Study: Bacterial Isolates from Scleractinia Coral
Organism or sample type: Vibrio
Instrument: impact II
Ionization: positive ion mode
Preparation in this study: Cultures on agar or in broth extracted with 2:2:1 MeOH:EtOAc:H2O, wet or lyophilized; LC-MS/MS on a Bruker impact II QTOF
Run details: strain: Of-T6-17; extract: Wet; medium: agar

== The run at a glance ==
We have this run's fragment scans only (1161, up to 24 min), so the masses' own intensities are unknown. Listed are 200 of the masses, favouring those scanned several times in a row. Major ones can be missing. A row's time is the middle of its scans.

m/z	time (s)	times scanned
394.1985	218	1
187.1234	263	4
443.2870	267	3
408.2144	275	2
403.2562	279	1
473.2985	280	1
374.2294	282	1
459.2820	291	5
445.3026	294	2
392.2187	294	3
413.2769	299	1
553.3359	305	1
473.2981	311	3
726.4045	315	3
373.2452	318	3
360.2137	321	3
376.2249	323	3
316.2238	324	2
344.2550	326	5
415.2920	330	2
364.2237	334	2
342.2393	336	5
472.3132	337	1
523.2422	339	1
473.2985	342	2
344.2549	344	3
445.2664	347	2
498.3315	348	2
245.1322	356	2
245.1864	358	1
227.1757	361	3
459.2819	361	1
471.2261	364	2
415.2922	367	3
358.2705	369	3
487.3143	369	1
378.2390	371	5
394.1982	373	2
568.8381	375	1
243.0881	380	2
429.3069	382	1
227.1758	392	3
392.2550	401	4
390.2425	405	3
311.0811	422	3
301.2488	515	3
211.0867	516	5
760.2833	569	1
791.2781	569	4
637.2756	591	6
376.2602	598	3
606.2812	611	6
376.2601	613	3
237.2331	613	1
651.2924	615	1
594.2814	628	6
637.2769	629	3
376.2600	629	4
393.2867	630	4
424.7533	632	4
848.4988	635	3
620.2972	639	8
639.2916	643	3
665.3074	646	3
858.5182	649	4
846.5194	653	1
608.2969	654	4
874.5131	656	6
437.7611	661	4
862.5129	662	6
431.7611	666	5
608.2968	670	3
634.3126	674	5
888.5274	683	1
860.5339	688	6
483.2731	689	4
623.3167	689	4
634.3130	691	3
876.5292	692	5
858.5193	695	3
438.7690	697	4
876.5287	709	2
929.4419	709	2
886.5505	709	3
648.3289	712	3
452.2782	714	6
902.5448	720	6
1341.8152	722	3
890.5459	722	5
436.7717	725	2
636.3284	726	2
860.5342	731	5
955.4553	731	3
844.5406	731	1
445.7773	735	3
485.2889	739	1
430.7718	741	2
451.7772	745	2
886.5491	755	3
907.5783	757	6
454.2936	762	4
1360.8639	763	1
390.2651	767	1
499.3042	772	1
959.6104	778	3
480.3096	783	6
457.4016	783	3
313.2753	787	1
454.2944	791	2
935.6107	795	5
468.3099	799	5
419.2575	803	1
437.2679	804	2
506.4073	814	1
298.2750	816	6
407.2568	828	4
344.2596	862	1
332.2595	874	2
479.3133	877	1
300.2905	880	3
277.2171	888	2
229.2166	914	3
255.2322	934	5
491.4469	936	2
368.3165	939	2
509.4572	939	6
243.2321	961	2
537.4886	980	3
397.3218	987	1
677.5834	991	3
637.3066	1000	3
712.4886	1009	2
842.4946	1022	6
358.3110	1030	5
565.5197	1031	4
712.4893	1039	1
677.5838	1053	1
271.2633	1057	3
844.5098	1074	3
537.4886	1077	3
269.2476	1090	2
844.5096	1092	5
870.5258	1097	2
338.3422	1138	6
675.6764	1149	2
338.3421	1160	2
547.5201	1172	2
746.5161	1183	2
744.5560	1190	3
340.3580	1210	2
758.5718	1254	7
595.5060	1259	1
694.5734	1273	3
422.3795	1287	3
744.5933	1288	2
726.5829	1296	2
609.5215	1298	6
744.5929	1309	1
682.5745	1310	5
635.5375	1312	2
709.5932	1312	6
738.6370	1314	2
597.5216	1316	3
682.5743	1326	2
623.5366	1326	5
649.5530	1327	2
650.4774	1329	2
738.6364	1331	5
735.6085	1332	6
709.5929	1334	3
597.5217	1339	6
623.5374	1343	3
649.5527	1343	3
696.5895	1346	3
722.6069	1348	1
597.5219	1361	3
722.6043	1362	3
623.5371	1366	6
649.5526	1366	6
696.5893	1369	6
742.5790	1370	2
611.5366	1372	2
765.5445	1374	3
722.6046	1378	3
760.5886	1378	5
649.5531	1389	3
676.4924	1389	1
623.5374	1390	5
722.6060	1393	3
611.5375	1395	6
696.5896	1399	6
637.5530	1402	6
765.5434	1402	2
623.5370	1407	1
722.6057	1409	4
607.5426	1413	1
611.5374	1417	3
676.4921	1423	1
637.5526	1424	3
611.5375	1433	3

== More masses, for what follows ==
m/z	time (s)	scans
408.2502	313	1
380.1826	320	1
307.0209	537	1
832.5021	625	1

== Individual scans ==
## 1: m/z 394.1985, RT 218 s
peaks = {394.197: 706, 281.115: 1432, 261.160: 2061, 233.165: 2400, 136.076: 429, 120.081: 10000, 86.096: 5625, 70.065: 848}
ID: Tentatively Ile-Phe-Asp, CCC(C)C(N)C(=O)NC(Cc1ccccc1)C(=O)NC(CC(=O)O)C(=O)O or a related isomer (C19H27N3O6, [M+H]+). Class: Carboxylic acids and derivatives.
Peak assignments: 394.197 = precursor; 281.115 = C16H15N3O2+•; 261.160 = C15H21N2O2+; 233.165 = C14H21N2O+; 136.076 = C8H10NO+; 120.081 = C8H10N+; 86.096 = C5H12N+; 70.065 = C4H8N+

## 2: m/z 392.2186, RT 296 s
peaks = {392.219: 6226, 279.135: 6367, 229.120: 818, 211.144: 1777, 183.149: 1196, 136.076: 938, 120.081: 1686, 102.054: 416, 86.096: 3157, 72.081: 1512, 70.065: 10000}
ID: Tentatively Ile-Pro-Tyr, CCC(C)C(N)C(=O)N1CCCC1C(=O)NC(Cc1ccc(O)cc1)C(=O)O or a related isomer (C20H29N3O5, [M+H]+). Class: Carboxylic acids and derivatives.
Chance of each structure for C20H29N3O5 [M+H]+: Ile-Pro-Tyr, CCC(C)C(N)C(=O)N1CCCC1C(=O)NC(Cc1ccc(O)cc1)C(=O)O, p=29%; Leu-Pro-Tyr, CC(C)CC(N)C(=O)N1CCCC1C(=O)NC(Cc1ccc(O)cc1)C(=O)O, p=15%; not listed, p=56%
Peak assignments: 392.219 = precursor; 211.144 = C11H19N2O2+; 183.149 = C10H19N2O+; 136.076 = C8H10NO+; 120.081 = C8H10N+; 102.054 = C4H8NO2+; 86.096 = C5H12N+; 72.081 = C4H10N+; 70.065 = C4H8N+

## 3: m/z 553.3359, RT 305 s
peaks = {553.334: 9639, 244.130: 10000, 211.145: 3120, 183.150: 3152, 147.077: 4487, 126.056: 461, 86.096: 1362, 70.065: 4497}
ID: Tentatively CC(C)CC(N)C(=O)N1CCCC1C(=O)NC(C(=O)N1CCCC1C(=O)NC(CCC(N)=O)C(=O)O)C(C)C or a related isomer (C26H44N6O7, [M+H]+).
Peak assignments: 553.334 = precursor; 244.130 = C10H18N3O4+; 211.145 = C11H19N2O2+; 183.150 = C10H19N2O+; 147.077 = C5H11N2O3+; 86.096 = C5H12N+; 70.065 = C4H8N+

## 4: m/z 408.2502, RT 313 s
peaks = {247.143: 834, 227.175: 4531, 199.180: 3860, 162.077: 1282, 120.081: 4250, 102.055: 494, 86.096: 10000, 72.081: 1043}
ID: Tentatively Ile-Ile-Tyr, CCC(C)C(N)C(=O)NC(C(=O)NC(Cc1ccc(O)cc1)C(=O)O)C(C)CC or a related isomer (C21H33N3O5, [M+H]+). Class: Polypeptides.
Chance of each structure for C21H33N3O5 [M+H]+: Ile-Ile-Tyr, CCC(C)C(N)C(=O)NC(C(=O)NC(Cc1ccc(O)cc1)C(=O)O)C(C)CC, p=13%; Ile-Leu-Tyr, CCC(C)C(N)C(=O)NC(CC(C)C)C(=O)NC(Cc1ccc(O)cc1)C(=O)O, p=8%; Leu-Leu-Tyr, CC(C)CC(N)C(=O)NC(CC(C)C)C(=O)NC(Cc1ccc(O)cc1)C(=O)O, p=6%; Leu-Ile-Tyr, CCC(C)C(NC(=O)C(N)CC(C)C)C(=O)NC(Cc1ccc(O)cc1)C(=O)O, p=6%; not listed, p=67%
Peak assignments: 247.143 = C14H19N2O2+; 227.175 = C12H23N2O2+; 199.180 = C11H23N2O+; 162.077 = C6H12NO4+; 120.081 = C8H10N+; 102.055 = C4H8NO2+; 86.096 = C5H12N+; 72.081 = C4H10N+

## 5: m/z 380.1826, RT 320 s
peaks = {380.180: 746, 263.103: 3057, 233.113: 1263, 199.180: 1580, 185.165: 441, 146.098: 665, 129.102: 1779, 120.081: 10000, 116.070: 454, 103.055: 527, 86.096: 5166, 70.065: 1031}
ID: Tentatively Phe-Asp-Val, CC(C)C(NC(=O)C(CC(=O)O)NC(=O)C(N)Cc1ccccc1)C(=O)O or a related isomer (C18H25N3O6, [M+H]+). Class: Carboxylic acids and derivatives.
Peak assignments: 380.180 = precursor; 263.103 = C13H15N2O4+; 233.113 = C9H17N2O5+; 185.165 = C10H21N2O+; 129.102 = C6H13N2O+; 120.081 = C8H10N+; 116.070 = C5H10NO2+; 103.055 = C8H7+; 86.096 = C5H12N+; 70.065 = C4H8N+

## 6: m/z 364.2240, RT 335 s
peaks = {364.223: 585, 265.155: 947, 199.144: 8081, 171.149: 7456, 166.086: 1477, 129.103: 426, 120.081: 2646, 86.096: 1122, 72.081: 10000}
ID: [M+H]+ of C19H29N3O4; probably Val-Val-Phe, CC(C)C(N)C(=O)NC(C(=O)NC(Cc1ccccc1)C(=O)O)C(C)C or a near isomer. Class: Polypeptides.
Peak assignments: 364.223 = precursor; 265.155 = C14H21N2O3+ loss of C5H9NO; 199.144 = C10H19N2O2+; 171.149 = C9H19N2O+; 166.086 = C9H12NO2+; 129.103 = C6H13N2O+; 120.081 = C8H10N+; 86.096 = C5H12N+; 72.081 = C4H10N+

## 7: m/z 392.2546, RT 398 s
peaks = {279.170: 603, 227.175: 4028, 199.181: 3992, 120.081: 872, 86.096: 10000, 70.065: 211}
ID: Tentatively Leu-Leu-Phe, CC(C)CC(N)C(=O)NC(CC(C)C)C(=O)NC(Cc1ccccc1)C(=O)O or a related isomer (C21H33N3O4, [M+H]+). Class: Polypeptides.
Chance of each structure for C21H33N3O4 [M+H]+: Leu-Leu-Phe, CC(C)CC(N)C(=O)NC(CC(C)C)C(=O)NC(Cc1ccccc1)C(=O)O, p=21%; Ile-Leu-Phe, CCC(C)C(N)C(=O)NC(CC(C)C)C(=O)NC(Cc1ccccc1)C(=O)O, p=5%; Leu-Ile-Phe, CCC(C)C(NC(=O)C(N)CC(C)C)C(=O)NC(Cc1ccccc1)C(=O)O, p=5%; Ile-Ile-Phe, CCC(C)C(N)C(=O)NC(C(=O)NC(Cc1ccccc1)C(=O)O)C(C)CC, p=4%; not listed, p=65%
Peak assignments: 279.170 = C15H23N2O3+; 227.175 = C12H23N2O2+; 199.181 = C11H23N2O+; 120.081 = C8H10N+; 86.096 = C5H12N+

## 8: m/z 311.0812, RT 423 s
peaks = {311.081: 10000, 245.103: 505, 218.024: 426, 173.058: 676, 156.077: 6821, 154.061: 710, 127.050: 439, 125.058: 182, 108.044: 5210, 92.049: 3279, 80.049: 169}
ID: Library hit: Sulfadimethoxine; C12H14N4O4S; [M+H]+; COc1cc(NS(=O)(=O)c2ccc(N)cc2)nc(OC)n1. (Benzene and substituted derivatives).
Peak assignments: 311.081 = precursor; 245.103 = C12H13N4O2+ loss of H2O2S; 218.024 = C6H8N3O4S+ loss of C6H7N; 156.077 = C6H10N3O2+; 154.061 = C6H8N3O2+; 127.050 = C5H7N2O2+; 108.044 = C6H6NO+; 92.049 = C6H6N+; 80.049 = C5H6N+

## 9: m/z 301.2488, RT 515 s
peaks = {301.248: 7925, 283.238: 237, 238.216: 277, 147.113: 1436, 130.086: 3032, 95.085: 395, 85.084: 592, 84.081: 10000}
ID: [M+H]+, C16H32N2O3, CCCCCCCCCC(=O)NC(CCCCN)C(=O)O, Lys-C10:0 [level 2].
Peak assignments: 301.248 = precursor; 238.216 = C15H28NO+ loss of CH5NO2; 147.113 = C6H15N2O2+; 130.086 = C6H12NO2+; 95.085 = C7H11+; 84.081 = C5H10N+

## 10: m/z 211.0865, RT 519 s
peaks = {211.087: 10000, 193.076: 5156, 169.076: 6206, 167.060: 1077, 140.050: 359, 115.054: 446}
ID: Likely 1-acetyl beta carboline, CC(=O)c1nccc2c1[nH]c1ccccc12 (C13H10N2O, [M+H]+).
Chance of each structure for C13H10N2O [M+H]+: 1-acetyl beta carboline, CC(=O)c1nccc2c1[nH]c1ccccc12, p=74%; 1-(3H-benzo[e]benzimidazol-2-yl)ethanone, CC(=O)c1nc2c(ccc3ccccc32)[nH]1, p=5%; not listed, p=21%
Peak assignments: 211.087 = precursor; 193.076 = C13H9N2+ loss of H2O; 169.076 = C11H9N2+ loss of C2H2O; 167.060 = C11H7N2+ loss of C2H4O; 115.054 = C9H7+ loss of C4H4N2O

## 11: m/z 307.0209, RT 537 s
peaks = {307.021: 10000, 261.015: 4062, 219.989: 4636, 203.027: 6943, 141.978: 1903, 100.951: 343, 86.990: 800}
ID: Tentatively O=C(O)C1CSC(c2csc(-c3ccccc3O)n2)=N1 (C13H10N2O3S2, [M+H]+). Class: Carboxylic acids and derivatives.
Chance of each structure for C13H10N2O3S2 [M+H]+: O=C(O)C1CSC(c2csc(-c3ccccc3O)n2)=N1, p=54%; C=COc1ccc2nc(C3=NC(C(=O)O)CS3)sc2c1, p=6%; O=C(O)C1CSC(C=Cc2nc3ccc(O)cc3s2)=N1, p=3%; not listed, p=37%
Peak assignments: 307.021 = precursor; 261.015 = C12H9N2OS2+ loss of CH2O2; 219.989 = C10H6NOS2+ loss of C3H5NO2; 203.027 = C10H7N2OS+; 141.978 = C5H4NS2+; 100.951 = C3HS2+; 86.990 = C3H3OS+

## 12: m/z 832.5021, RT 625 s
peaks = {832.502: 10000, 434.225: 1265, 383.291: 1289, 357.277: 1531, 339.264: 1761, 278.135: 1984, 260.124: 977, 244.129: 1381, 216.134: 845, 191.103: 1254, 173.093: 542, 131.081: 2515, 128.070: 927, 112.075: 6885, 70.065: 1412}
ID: Tentatively CCCCCCCCCCCCCC(=O)NC(CCCN(O)C(C)=O)C(=O)NC(CCCN(O)C(C)=O)C(=O)NC(CO)C(=O)NC(CCCN(O)C(C)=O)C(=O)O or a related isomer (C38H69N7O13, [M+H]+). Class: Carboxylic acids and derivatives.
Peak assignments: 832.502 = precursor; 434.225 = C17H32N5O8+; 339.264 = C19H35N2O3+; 216.134 = C9H18N3O3+; 173.093 = C7H13N2O3+; 131.081 = C5H11N2O2+; 128.070 = C6H10NO2+; 112.075 = C6H10NO+; 70.065 = C4H8N+

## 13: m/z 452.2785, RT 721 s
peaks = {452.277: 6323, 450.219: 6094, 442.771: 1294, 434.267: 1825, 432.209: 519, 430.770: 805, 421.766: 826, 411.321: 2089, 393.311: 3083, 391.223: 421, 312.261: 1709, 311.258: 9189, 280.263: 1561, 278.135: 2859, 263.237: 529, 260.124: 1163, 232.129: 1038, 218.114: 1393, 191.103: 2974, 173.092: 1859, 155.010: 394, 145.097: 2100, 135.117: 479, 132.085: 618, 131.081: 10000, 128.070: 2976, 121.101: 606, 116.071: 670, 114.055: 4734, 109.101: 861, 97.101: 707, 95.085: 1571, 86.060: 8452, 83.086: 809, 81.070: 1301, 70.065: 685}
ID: Fragments are those of a lysophosphatidylethanolamine. Mass fits LPE 16:1, C21H42NO7P, as [M+H]+.
Peak assignments: 452.277 = precursor; 434.267 = C21H41NO6P+ loss of H2O; 391.223 = C19H36O6P+ loss of C2H7NO; 311.258 = C19H35O3+; 280.263 = C18H34NO+; 263.237 = C18H31O+; 135.117 = C10H15+; 128.070 = C6H10NO2+; 121.101 = C9H13+; 116.071 = C5H10NO2+; 114.055 = C5H8NO2+; 109.101 = C8H13+; 97.101 = C7H13+; 95.085 = C7H11+; 86.060 = C4H8NO+; 83.086 = C6H11+; 81.070 = C6H9+; 70.065 = C4H8N+

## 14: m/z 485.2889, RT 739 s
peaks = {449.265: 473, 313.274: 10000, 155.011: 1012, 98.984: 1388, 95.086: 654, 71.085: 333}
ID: Tentatively the lipid LPG 16:0 (C22H45O9P, [M+H]+).
Peak assignments: 449.265 = C22H42O7P+ loss of 2 H2O; 313.274 = C19H37O3+; 155.011 = C3H8O5P+; 98.984 = H4O4P+; 95.086 = C7H11+

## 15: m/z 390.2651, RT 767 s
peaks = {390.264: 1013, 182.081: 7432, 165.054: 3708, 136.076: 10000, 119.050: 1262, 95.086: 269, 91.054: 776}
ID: Tentatively the lipid FA 14:1 amide of tyrosine (C23H35NO4, [M+H]+).
Peak assignments: 390.264 = precursor; 182.081 = C9H12NO3+; 165.054 = C9H9O3+; 136.076 = C8H10NO+; 119.050 = C8H7O+; 91.054 = C7H7+

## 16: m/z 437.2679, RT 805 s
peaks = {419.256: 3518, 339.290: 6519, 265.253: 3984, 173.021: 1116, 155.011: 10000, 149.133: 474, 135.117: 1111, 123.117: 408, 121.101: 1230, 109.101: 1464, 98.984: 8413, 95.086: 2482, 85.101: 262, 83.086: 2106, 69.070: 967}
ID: Level 3: C21H41O7P | [M+H]+ | LPA 18:1 or isomer. Compound class: lysophosphatidic acid.
Peak assignments: 339.290 = C21H39O3+ loss of H3PO4; 265.253 = C18H33O+; 173.021 = C3H10O6P+; 155.011 = C3H8O5P+; 149.133 = C11H17+; 135.117 = C10H15+; 123.117 = C9H15+; 121.101 = C9H13+; 109.101 = C8H13+; 98.984 = H4O4P+; 95.086 = C7H11+; 85.101 = C6H13+; 83.086 = C6H11+

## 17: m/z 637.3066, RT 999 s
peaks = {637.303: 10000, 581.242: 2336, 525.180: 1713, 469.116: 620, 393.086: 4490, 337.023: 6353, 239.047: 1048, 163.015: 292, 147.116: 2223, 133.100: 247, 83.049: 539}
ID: Tentatively CC(C)(C)c1ccc(OP2(=O)OCC3(CO2)COP(=O)(Oc2ccc(C(C)(C)C)cc2C(C)(C)C)OC3)c(C(C)(C)C)c1 (C33H50O8P2, [M+H]+).
Chance of each structure for C33H50O8P2 [M+H]+: CC(C)(C)c1ccc(OP2(=O)OCC3(CO2)COP(=O)(Oc2ccc(C(C)(C)C)cc2C(C)(C)C)OC3)c(C(C)(C)C)c1, p=64%; not listed, p=36%
Peak assignments: 637.303 = precursor; 581.242 = C29H43O8P2+ loss of C4H8; 525.180 = C25H35O8P2+; 469.116 = C21H27O8P2+; 393.086 = C15H23O8P2+; 337.023 = C11H15O8P2+; 239.047 = C11H12O4P+; 163.015 = C5H8O4P+; 147.116 = C11H15+; 83.049 = C5H7O+

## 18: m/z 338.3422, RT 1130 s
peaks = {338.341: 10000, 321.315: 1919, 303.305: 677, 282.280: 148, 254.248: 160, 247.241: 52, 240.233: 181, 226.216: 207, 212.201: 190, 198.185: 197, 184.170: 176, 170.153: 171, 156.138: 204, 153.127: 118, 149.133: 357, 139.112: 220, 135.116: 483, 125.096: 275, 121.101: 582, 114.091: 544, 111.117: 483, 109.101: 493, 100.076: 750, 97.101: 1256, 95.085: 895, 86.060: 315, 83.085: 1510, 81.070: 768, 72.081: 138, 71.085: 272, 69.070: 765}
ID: [M+H]+ of C22H43NO. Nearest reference: FA 22:1 amide; the fit is partial. Class: fatty acid amide.
Peak assignments: 338.341 = precursor; 321.315 = C22H41O+ loss of NH3; 303.305 = C22H39+ loss of H2O + NH3; 254.248 = C16H32NO+ loss of C6H12; 240.233 = C15H30NO+ loss of C7H14; 226.216 = C14H28NO+; 212.201 = C13H26NO+; 198.185 = C12H24NO+; 184.170 = C11H22NO+; 170.153 = C10H20NO+; 156.138 = C9H18NO+; 149.133 = C11H17+; 139.112 = C9H15O+; 135.116 = C10H15+; 125.096 = C8H13O+; 121.101 = C9H13+; 114.091 = C6H12NO+; 111.117 = C8H15+; 109.101 = C8H13+; 100.076 = C5H10NO+; 97.101 = C7H13+; 95.085 = C7H11+; 86.060 = C4H8NO+; 83.085 = C6H11+; 81.070 = C6H9+; 71.085 = C5H11+; 69.070 = C5H9+

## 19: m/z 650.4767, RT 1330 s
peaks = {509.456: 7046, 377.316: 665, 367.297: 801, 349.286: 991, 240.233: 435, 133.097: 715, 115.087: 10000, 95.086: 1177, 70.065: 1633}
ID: PE 29:0, C34H68NO8P, [M+H]+; phosphatidylethanolamine by its class-specific fragments.
Peak assignments: 509.456 = C32H61O4+; 377.316 = C21H46O3P+; 367.297 = C19H44O4P+; 349.286 = C19H42O3P+; 240.233 = C15H30NO+; 95.086 = C7H11+; 70.065 = C4H8N+

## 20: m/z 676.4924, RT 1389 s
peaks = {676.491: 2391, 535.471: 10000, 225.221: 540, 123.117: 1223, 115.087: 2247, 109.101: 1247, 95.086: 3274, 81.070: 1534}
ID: Lipid: PE 31:1 (C36H70NO8P, [M+H]+).
Peak assignments: 676.491 = precursor; 535.471 = C34H63O4+; 225.221 = C15H29O+; 123.117 = C9H15+; 109.101 = C8H13+; 95.086 = C7H11+; 81.070 = C6H9+

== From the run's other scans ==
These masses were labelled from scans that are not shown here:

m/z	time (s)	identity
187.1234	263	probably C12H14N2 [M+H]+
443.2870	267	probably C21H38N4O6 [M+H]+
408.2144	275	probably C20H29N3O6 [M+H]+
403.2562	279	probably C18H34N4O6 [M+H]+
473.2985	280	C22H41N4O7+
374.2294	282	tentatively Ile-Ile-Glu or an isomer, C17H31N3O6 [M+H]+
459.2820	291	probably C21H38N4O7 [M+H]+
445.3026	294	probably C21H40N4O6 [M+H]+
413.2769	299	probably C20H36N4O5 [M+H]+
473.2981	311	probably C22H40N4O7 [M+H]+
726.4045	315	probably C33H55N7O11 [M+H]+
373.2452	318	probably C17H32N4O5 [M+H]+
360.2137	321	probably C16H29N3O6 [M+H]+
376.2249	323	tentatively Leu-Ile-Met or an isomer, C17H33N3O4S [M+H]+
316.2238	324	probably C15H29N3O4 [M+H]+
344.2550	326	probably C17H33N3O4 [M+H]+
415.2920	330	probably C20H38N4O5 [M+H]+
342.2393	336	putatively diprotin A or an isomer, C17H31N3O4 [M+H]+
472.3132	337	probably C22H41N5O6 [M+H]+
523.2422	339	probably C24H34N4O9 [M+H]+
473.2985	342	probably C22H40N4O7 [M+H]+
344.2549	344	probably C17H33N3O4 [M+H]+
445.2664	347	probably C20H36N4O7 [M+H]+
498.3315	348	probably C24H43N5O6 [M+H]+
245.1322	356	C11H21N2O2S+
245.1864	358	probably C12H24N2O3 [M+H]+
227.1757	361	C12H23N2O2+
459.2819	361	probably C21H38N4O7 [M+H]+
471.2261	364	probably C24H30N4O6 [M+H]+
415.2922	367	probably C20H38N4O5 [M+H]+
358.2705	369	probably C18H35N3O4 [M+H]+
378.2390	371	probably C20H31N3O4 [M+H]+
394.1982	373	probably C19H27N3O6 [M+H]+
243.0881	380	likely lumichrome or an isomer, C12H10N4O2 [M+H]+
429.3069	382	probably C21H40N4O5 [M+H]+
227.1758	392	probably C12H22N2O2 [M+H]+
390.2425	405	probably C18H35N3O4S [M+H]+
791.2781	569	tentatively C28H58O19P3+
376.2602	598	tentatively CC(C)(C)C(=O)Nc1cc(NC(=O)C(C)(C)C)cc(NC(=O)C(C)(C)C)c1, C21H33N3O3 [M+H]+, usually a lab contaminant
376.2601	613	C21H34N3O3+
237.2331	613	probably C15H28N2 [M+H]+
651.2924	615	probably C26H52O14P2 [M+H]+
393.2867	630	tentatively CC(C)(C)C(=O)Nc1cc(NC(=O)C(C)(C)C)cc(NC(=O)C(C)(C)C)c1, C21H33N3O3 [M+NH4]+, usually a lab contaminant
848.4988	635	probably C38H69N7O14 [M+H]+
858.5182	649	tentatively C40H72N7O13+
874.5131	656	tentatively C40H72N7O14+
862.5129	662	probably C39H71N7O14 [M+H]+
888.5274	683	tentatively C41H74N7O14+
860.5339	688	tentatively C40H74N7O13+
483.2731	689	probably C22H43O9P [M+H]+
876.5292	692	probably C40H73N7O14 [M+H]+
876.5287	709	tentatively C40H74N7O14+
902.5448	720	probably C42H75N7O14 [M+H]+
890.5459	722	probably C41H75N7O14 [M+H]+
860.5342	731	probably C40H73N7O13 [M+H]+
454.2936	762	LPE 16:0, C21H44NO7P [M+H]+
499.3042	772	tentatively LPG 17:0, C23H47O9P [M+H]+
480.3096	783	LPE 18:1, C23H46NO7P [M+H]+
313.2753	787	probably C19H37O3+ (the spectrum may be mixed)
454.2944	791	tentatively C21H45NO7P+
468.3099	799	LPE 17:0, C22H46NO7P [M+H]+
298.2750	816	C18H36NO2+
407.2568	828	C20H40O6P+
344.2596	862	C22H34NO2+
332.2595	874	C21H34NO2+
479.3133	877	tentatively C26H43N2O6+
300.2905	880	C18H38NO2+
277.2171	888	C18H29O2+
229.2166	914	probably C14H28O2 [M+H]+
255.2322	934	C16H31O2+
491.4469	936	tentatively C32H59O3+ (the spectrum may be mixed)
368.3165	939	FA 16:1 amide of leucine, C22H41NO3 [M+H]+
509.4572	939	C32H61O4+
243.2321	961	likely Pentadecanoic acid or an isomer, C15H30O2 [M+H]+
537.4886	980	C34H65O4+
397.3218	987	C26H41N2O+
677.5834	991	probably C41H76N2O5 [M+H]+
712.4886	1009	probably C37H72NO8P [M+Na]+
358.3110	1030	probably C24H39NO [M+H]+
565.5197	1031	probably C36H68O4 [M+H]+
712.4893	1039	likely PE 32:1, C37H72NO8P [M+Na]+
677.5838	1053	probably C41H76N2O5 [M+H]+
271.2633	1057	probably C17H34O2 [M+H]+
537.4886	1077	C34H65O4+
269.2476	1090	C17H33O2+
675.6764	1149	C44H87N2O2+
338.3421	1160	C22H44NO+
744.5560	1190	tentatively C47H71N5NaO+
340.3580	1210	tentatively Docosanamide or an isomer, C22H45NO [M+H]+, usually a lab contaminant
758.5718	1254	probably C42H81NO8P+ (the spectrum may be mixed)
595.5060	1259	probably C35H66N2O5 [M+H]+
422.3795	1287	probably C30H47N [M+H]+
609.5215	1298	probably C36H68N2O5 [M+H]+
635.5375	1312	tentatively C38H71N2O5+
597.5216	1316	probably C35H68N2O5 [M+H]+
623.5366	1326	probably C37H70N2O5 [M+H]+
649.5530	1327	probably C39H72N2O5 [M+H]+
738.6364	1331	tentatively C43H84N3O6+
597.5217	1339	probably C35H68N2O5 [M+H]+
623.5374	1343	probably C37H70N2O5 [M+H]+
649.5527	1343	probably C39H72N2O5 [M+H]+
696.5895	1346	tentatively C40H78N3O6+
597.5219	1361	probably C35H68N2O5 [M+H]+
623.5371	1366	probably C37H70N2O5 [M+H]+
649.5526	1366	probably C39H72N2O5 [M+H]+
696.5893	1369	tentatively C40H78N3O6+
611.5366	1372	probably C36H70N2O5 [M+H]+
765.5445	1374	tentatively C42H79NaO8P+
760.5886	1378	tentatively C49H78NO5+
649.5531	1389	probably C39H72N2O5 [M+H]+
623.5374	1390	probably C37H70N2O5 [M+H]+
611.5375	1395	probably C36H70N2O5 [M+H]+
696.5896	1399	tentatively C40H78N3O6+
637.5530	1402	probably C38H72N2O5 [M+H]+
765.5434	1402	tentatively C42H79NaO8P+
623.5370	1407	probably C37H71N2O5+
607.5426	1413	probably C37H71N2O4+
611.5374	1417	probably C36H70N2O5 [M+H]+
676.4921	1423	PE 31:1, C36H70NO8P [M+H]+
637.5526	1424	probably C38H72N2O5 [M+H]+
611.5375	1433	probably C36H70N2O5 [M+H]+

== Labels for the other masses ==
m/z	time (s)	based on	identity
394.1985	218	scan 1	tentatively Ile-Phe-Asp or an isomer, C19H27N3O6 [M+H]+
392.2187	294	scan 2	tentatively Ile-Pro-Tyr or an isomer, C20H29N3O5 [M+H]+
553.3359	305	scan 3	tentatively CC(C)CC(N)C(=O)N1CCCC1C(=O)NC(C(=O)N1CCCC1C(=O)NC(CCC(N)=O)C(=O)O)C(C)C or an isomer, C26H44N6O7 [M+H]+
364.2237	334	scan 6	likely Val-Val-Phe or an isomer, C19H29N3O4 [M+H]+
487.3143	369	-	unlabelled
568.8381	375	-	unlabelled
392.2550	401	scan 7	tentatively Leu-Leu-Phe or an isomer, C21H33N3O4 [M+H]+
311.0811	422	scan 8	putatively Sulfadimethoxine, C12H14N4O4S [M+H]+, often an added standard
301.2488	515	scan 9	putatively Lys-C10:0, C16H32N2O3 [M+H]+
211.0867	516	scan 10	likely 1-acetyl beta carboline, C13H10N2O [M+H]+
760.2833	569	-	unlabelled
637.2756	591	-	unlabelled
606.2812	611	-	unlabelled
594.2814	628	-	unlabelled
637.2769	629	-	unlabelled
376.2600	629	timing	probably [M+H]+ of the molecule that gives 393.2867 (C21H33N3O3), usually a lab contaminant
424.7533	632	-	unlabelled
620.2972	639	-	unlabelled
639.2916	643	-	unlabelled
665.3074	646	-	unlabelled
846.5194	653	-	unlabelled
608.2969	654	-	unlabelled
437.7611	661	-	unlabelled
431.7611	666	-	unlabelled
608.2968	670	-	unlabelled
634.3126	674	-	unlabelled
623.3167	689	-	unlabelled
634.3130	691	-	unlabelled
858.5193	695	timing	probably [M+H-H2O]+ of the molecule that gives 876.5292 (C40H73N7O14)
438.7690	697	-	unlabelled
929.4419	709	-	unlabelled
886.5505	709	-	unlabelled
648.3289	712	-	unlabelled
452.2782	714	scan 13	LPE 16:1, C21H42NO7P [M+H]+
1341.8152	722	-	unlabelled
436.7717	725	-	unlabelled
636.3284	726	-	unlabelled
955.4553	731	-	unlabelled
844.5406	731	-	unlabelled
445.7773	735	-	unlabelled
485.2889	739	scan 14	tentatively LPG 16:0, C22H45O9P [M+H]+
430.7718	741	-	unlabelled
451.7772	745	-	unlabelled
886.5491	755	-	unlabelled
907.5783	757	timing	probably [2M+H]+ of the molecule that gives 454.2936 (LPE 16:0)
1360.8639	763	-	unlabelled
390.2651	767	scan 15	tentatively FA 14:1 amide of tyrosine, C23H35NO4 [M+H]+
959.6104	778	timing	probably [2M+H]+ of the molecule that gives 480.3096 (LPE 18:1)
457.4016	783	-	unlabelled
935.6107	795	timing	probably [2M+H]+ of the molecule that gives 468.3099 (LPE 17:0)
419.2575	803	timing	probably [M+H-H2O]+ of the molecule that gives 437.2679 (tentatively LPA 18:1 or an isomer)
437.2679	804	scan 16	tentatively LPA 18:1 or an isomer, C21H41O7P [M+H]+
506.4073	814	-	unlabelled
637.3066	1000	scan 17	tentatively CC(C)(C)c1ccc(OP2(=O)OCC3(CO2)COP(=O)(Oc2ccc(C(C)(C)C)cc2C(C)(C)C)OC3)c(C(C)(C)C)c1, C33H50O8P2 [M+H]+, usually a lab contaminant
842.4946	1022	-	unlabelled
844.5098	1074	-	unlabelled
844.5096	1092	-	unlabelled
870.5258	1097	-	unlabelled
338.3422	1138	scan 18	tentatively FA 22:1 amide or an isomer, C22H43NO [M+H]+, usually a lab contaminant
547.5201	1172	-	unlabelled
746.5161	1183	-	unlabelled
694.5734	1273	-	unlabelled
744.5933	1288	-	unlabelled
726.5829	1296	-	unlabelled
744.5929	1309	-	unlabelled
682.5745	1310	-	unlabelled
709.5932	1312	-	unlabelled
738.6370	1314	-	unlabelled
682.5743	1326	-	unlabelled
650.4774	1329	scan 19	PE 29:0, C34H68NO8P [M+H]+
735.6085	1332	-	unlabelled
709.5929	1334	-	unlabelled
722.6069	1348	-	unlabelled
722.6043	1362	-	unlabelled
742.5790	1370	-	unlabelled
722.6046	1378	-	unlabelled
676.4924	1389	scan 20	PE 31:1, C36H70NO8P [M+H]+
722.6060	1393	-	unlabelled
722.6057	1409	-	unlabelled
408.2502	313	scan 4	tentatively Ile-Ile-Tyr or an isomer, C21H33N3O5 [M+H]+
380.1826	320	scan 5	tentatively Phe-Asp-Val or an isomer, C18H25N3O6 [M+H]+
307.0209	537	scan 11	tentatively O=C(O)C1CSC(c2csc(-c3ccccc3O)n2)=N1, C13H10N2O3S2 [M+H]+
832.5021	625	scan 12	tentatively CCCCCCCCCCCCCC(=O)NC(CCCN(O)C(C)=O)C(=O)NC(CCCN(O)C(C)=O)C(=O)NC(CO)C(=O)NC(CCCN(O)C(C)=O)C(=O)O or an isomer, C38H69N7O13 [M+H]+

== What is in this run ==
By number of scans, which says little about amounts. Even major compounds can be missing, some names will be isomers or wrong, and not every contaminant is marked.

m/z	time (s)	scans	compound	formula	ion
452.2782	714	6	LPE 16:1	C21H42NO7P	[M+H]+
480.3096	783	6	LPE 18:1	C23H46NO7P	[M+H]+
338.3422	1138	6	tentatively FA 22:1 amide or an isomer, usually a lab contaminant	C22H43NO	[M+H]+
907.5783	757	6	LPE 16:0	C21H44NO7P	probably [2M+H]+
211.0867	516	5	likely 1-acetyl beta carboline	C13H10N2O	[M+H]+
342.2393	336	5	putatively diprotin A or an isomer	C17H31N3O4	[M+H]+
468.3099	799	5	LPE 17:0	C22H46NO7P	[M+H]+
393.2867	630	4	tentatively CC(C)(C)C(=O)Nc1cc(NC(=O)C(C)(C)C)cc(NC(=O)C(C)(C)C)c1, usually a lab contaminant	C21H33N3O3	[M+NH4]+
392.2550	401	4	tentatively Leu-Leu-Phe or an isomer	C21H33N3O4	[M+H]+
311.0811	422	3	putatively Sulfadimethoxine, often an added standard	C12H14N4O4S	[M+H]+
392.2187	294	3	tentatively Ile-Pro-Tyr or an isomer	C20H29N3O5	[M+H]+
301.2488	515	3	putatively Lys-C10:0	C16H32N2O3	[M+H]+
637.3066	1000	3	tentatively CC(C)(C)c1ccc(OP2(=O)OCC3(CO2)COP(=O)(Oc2ccc(C(C)(C)C)cc2C(C)(C)C)OC3)c(C(C)(C)C)c1, usually a lab contaminant	C33H50O8P2	[M+H]+
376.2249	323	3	tentatively Leu-Ile-Met or an isomer	C17H33N3O4S	[M+H]+
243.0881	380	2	likely lumichrome or an isomer	C12H10N4O2	[M+H]+
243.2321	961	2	likely Pentadecanoic acid or an isomer	C15H30O2	[M+H]+
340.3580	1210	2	tentatively Docosanamide or an isomer, usually a lab contaminant	C22H45NO	[M+H]+
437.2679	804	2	tentatively LPA 18:1 or an isomer	C21H41O7P	[M+H]+
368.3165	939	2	FA 16:1 amide of leucine	C22H41NO3	[M+H]+
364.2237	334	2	likely Val-Val-Phe or an isomer	C19H29N3O4	[M+H]+
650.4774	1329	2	PE 29:0	C34H68NO8P	[M+H]+
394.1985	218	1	tentatively Ile-Phe-Asp or an isomer	C19H27N3O6	[M+H]+
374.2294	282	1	tentatively Ile-Ile-Glu or an isomer	C17H31N3O6	[M+H]+
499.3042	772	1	tentatively LPG 17:0	C23H47O9P	[M+H]+
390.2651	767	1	tentatively FA 14:1 amide of tyrosine	C23H35NO4	[M+H]+
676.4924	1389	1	PE 31:1	C36H70NO8P	[M+H]+
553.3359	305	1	tentatively CC(C)CC(N)C(=O)N1CCCC1C(=O)NC(C(=O)N1CCCC1C(=O)NC(CCC(N)=O)C(=O)O)C(C)C or an isomer	C26H44N6O7	[M+H]+
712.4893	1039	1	likely PE 32:1	C37H72NO8P	[M+Na]+
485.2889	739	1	tentatively LPG 16:0	C22H45O9P	[M+H]+
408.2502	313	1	tentatively Ile-Ile-Tyr or an isomer	C21H33N3O5	[M+H]+
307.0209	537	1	tentatively O=C(O)C1CSC(c2csc(-c3ccccc3O)n2)=N1	C13H10N2O3S2	[M+H]+
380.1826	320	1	tentatively Phe-Asp-Val or an isomer	C18H25N3O6	[M+H]+
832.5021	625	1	tentatively CCCCCCCCCCCCCC(=O)NC(CCCN(O)C(C)=O)C(=O)NC(CCCN(O)C(C)=O)C(=O)NC(CO)C(=O)NC(CCCN(O)C(C)=O)C(=O)O or an isomer	C38H69N7O13	[M+H]+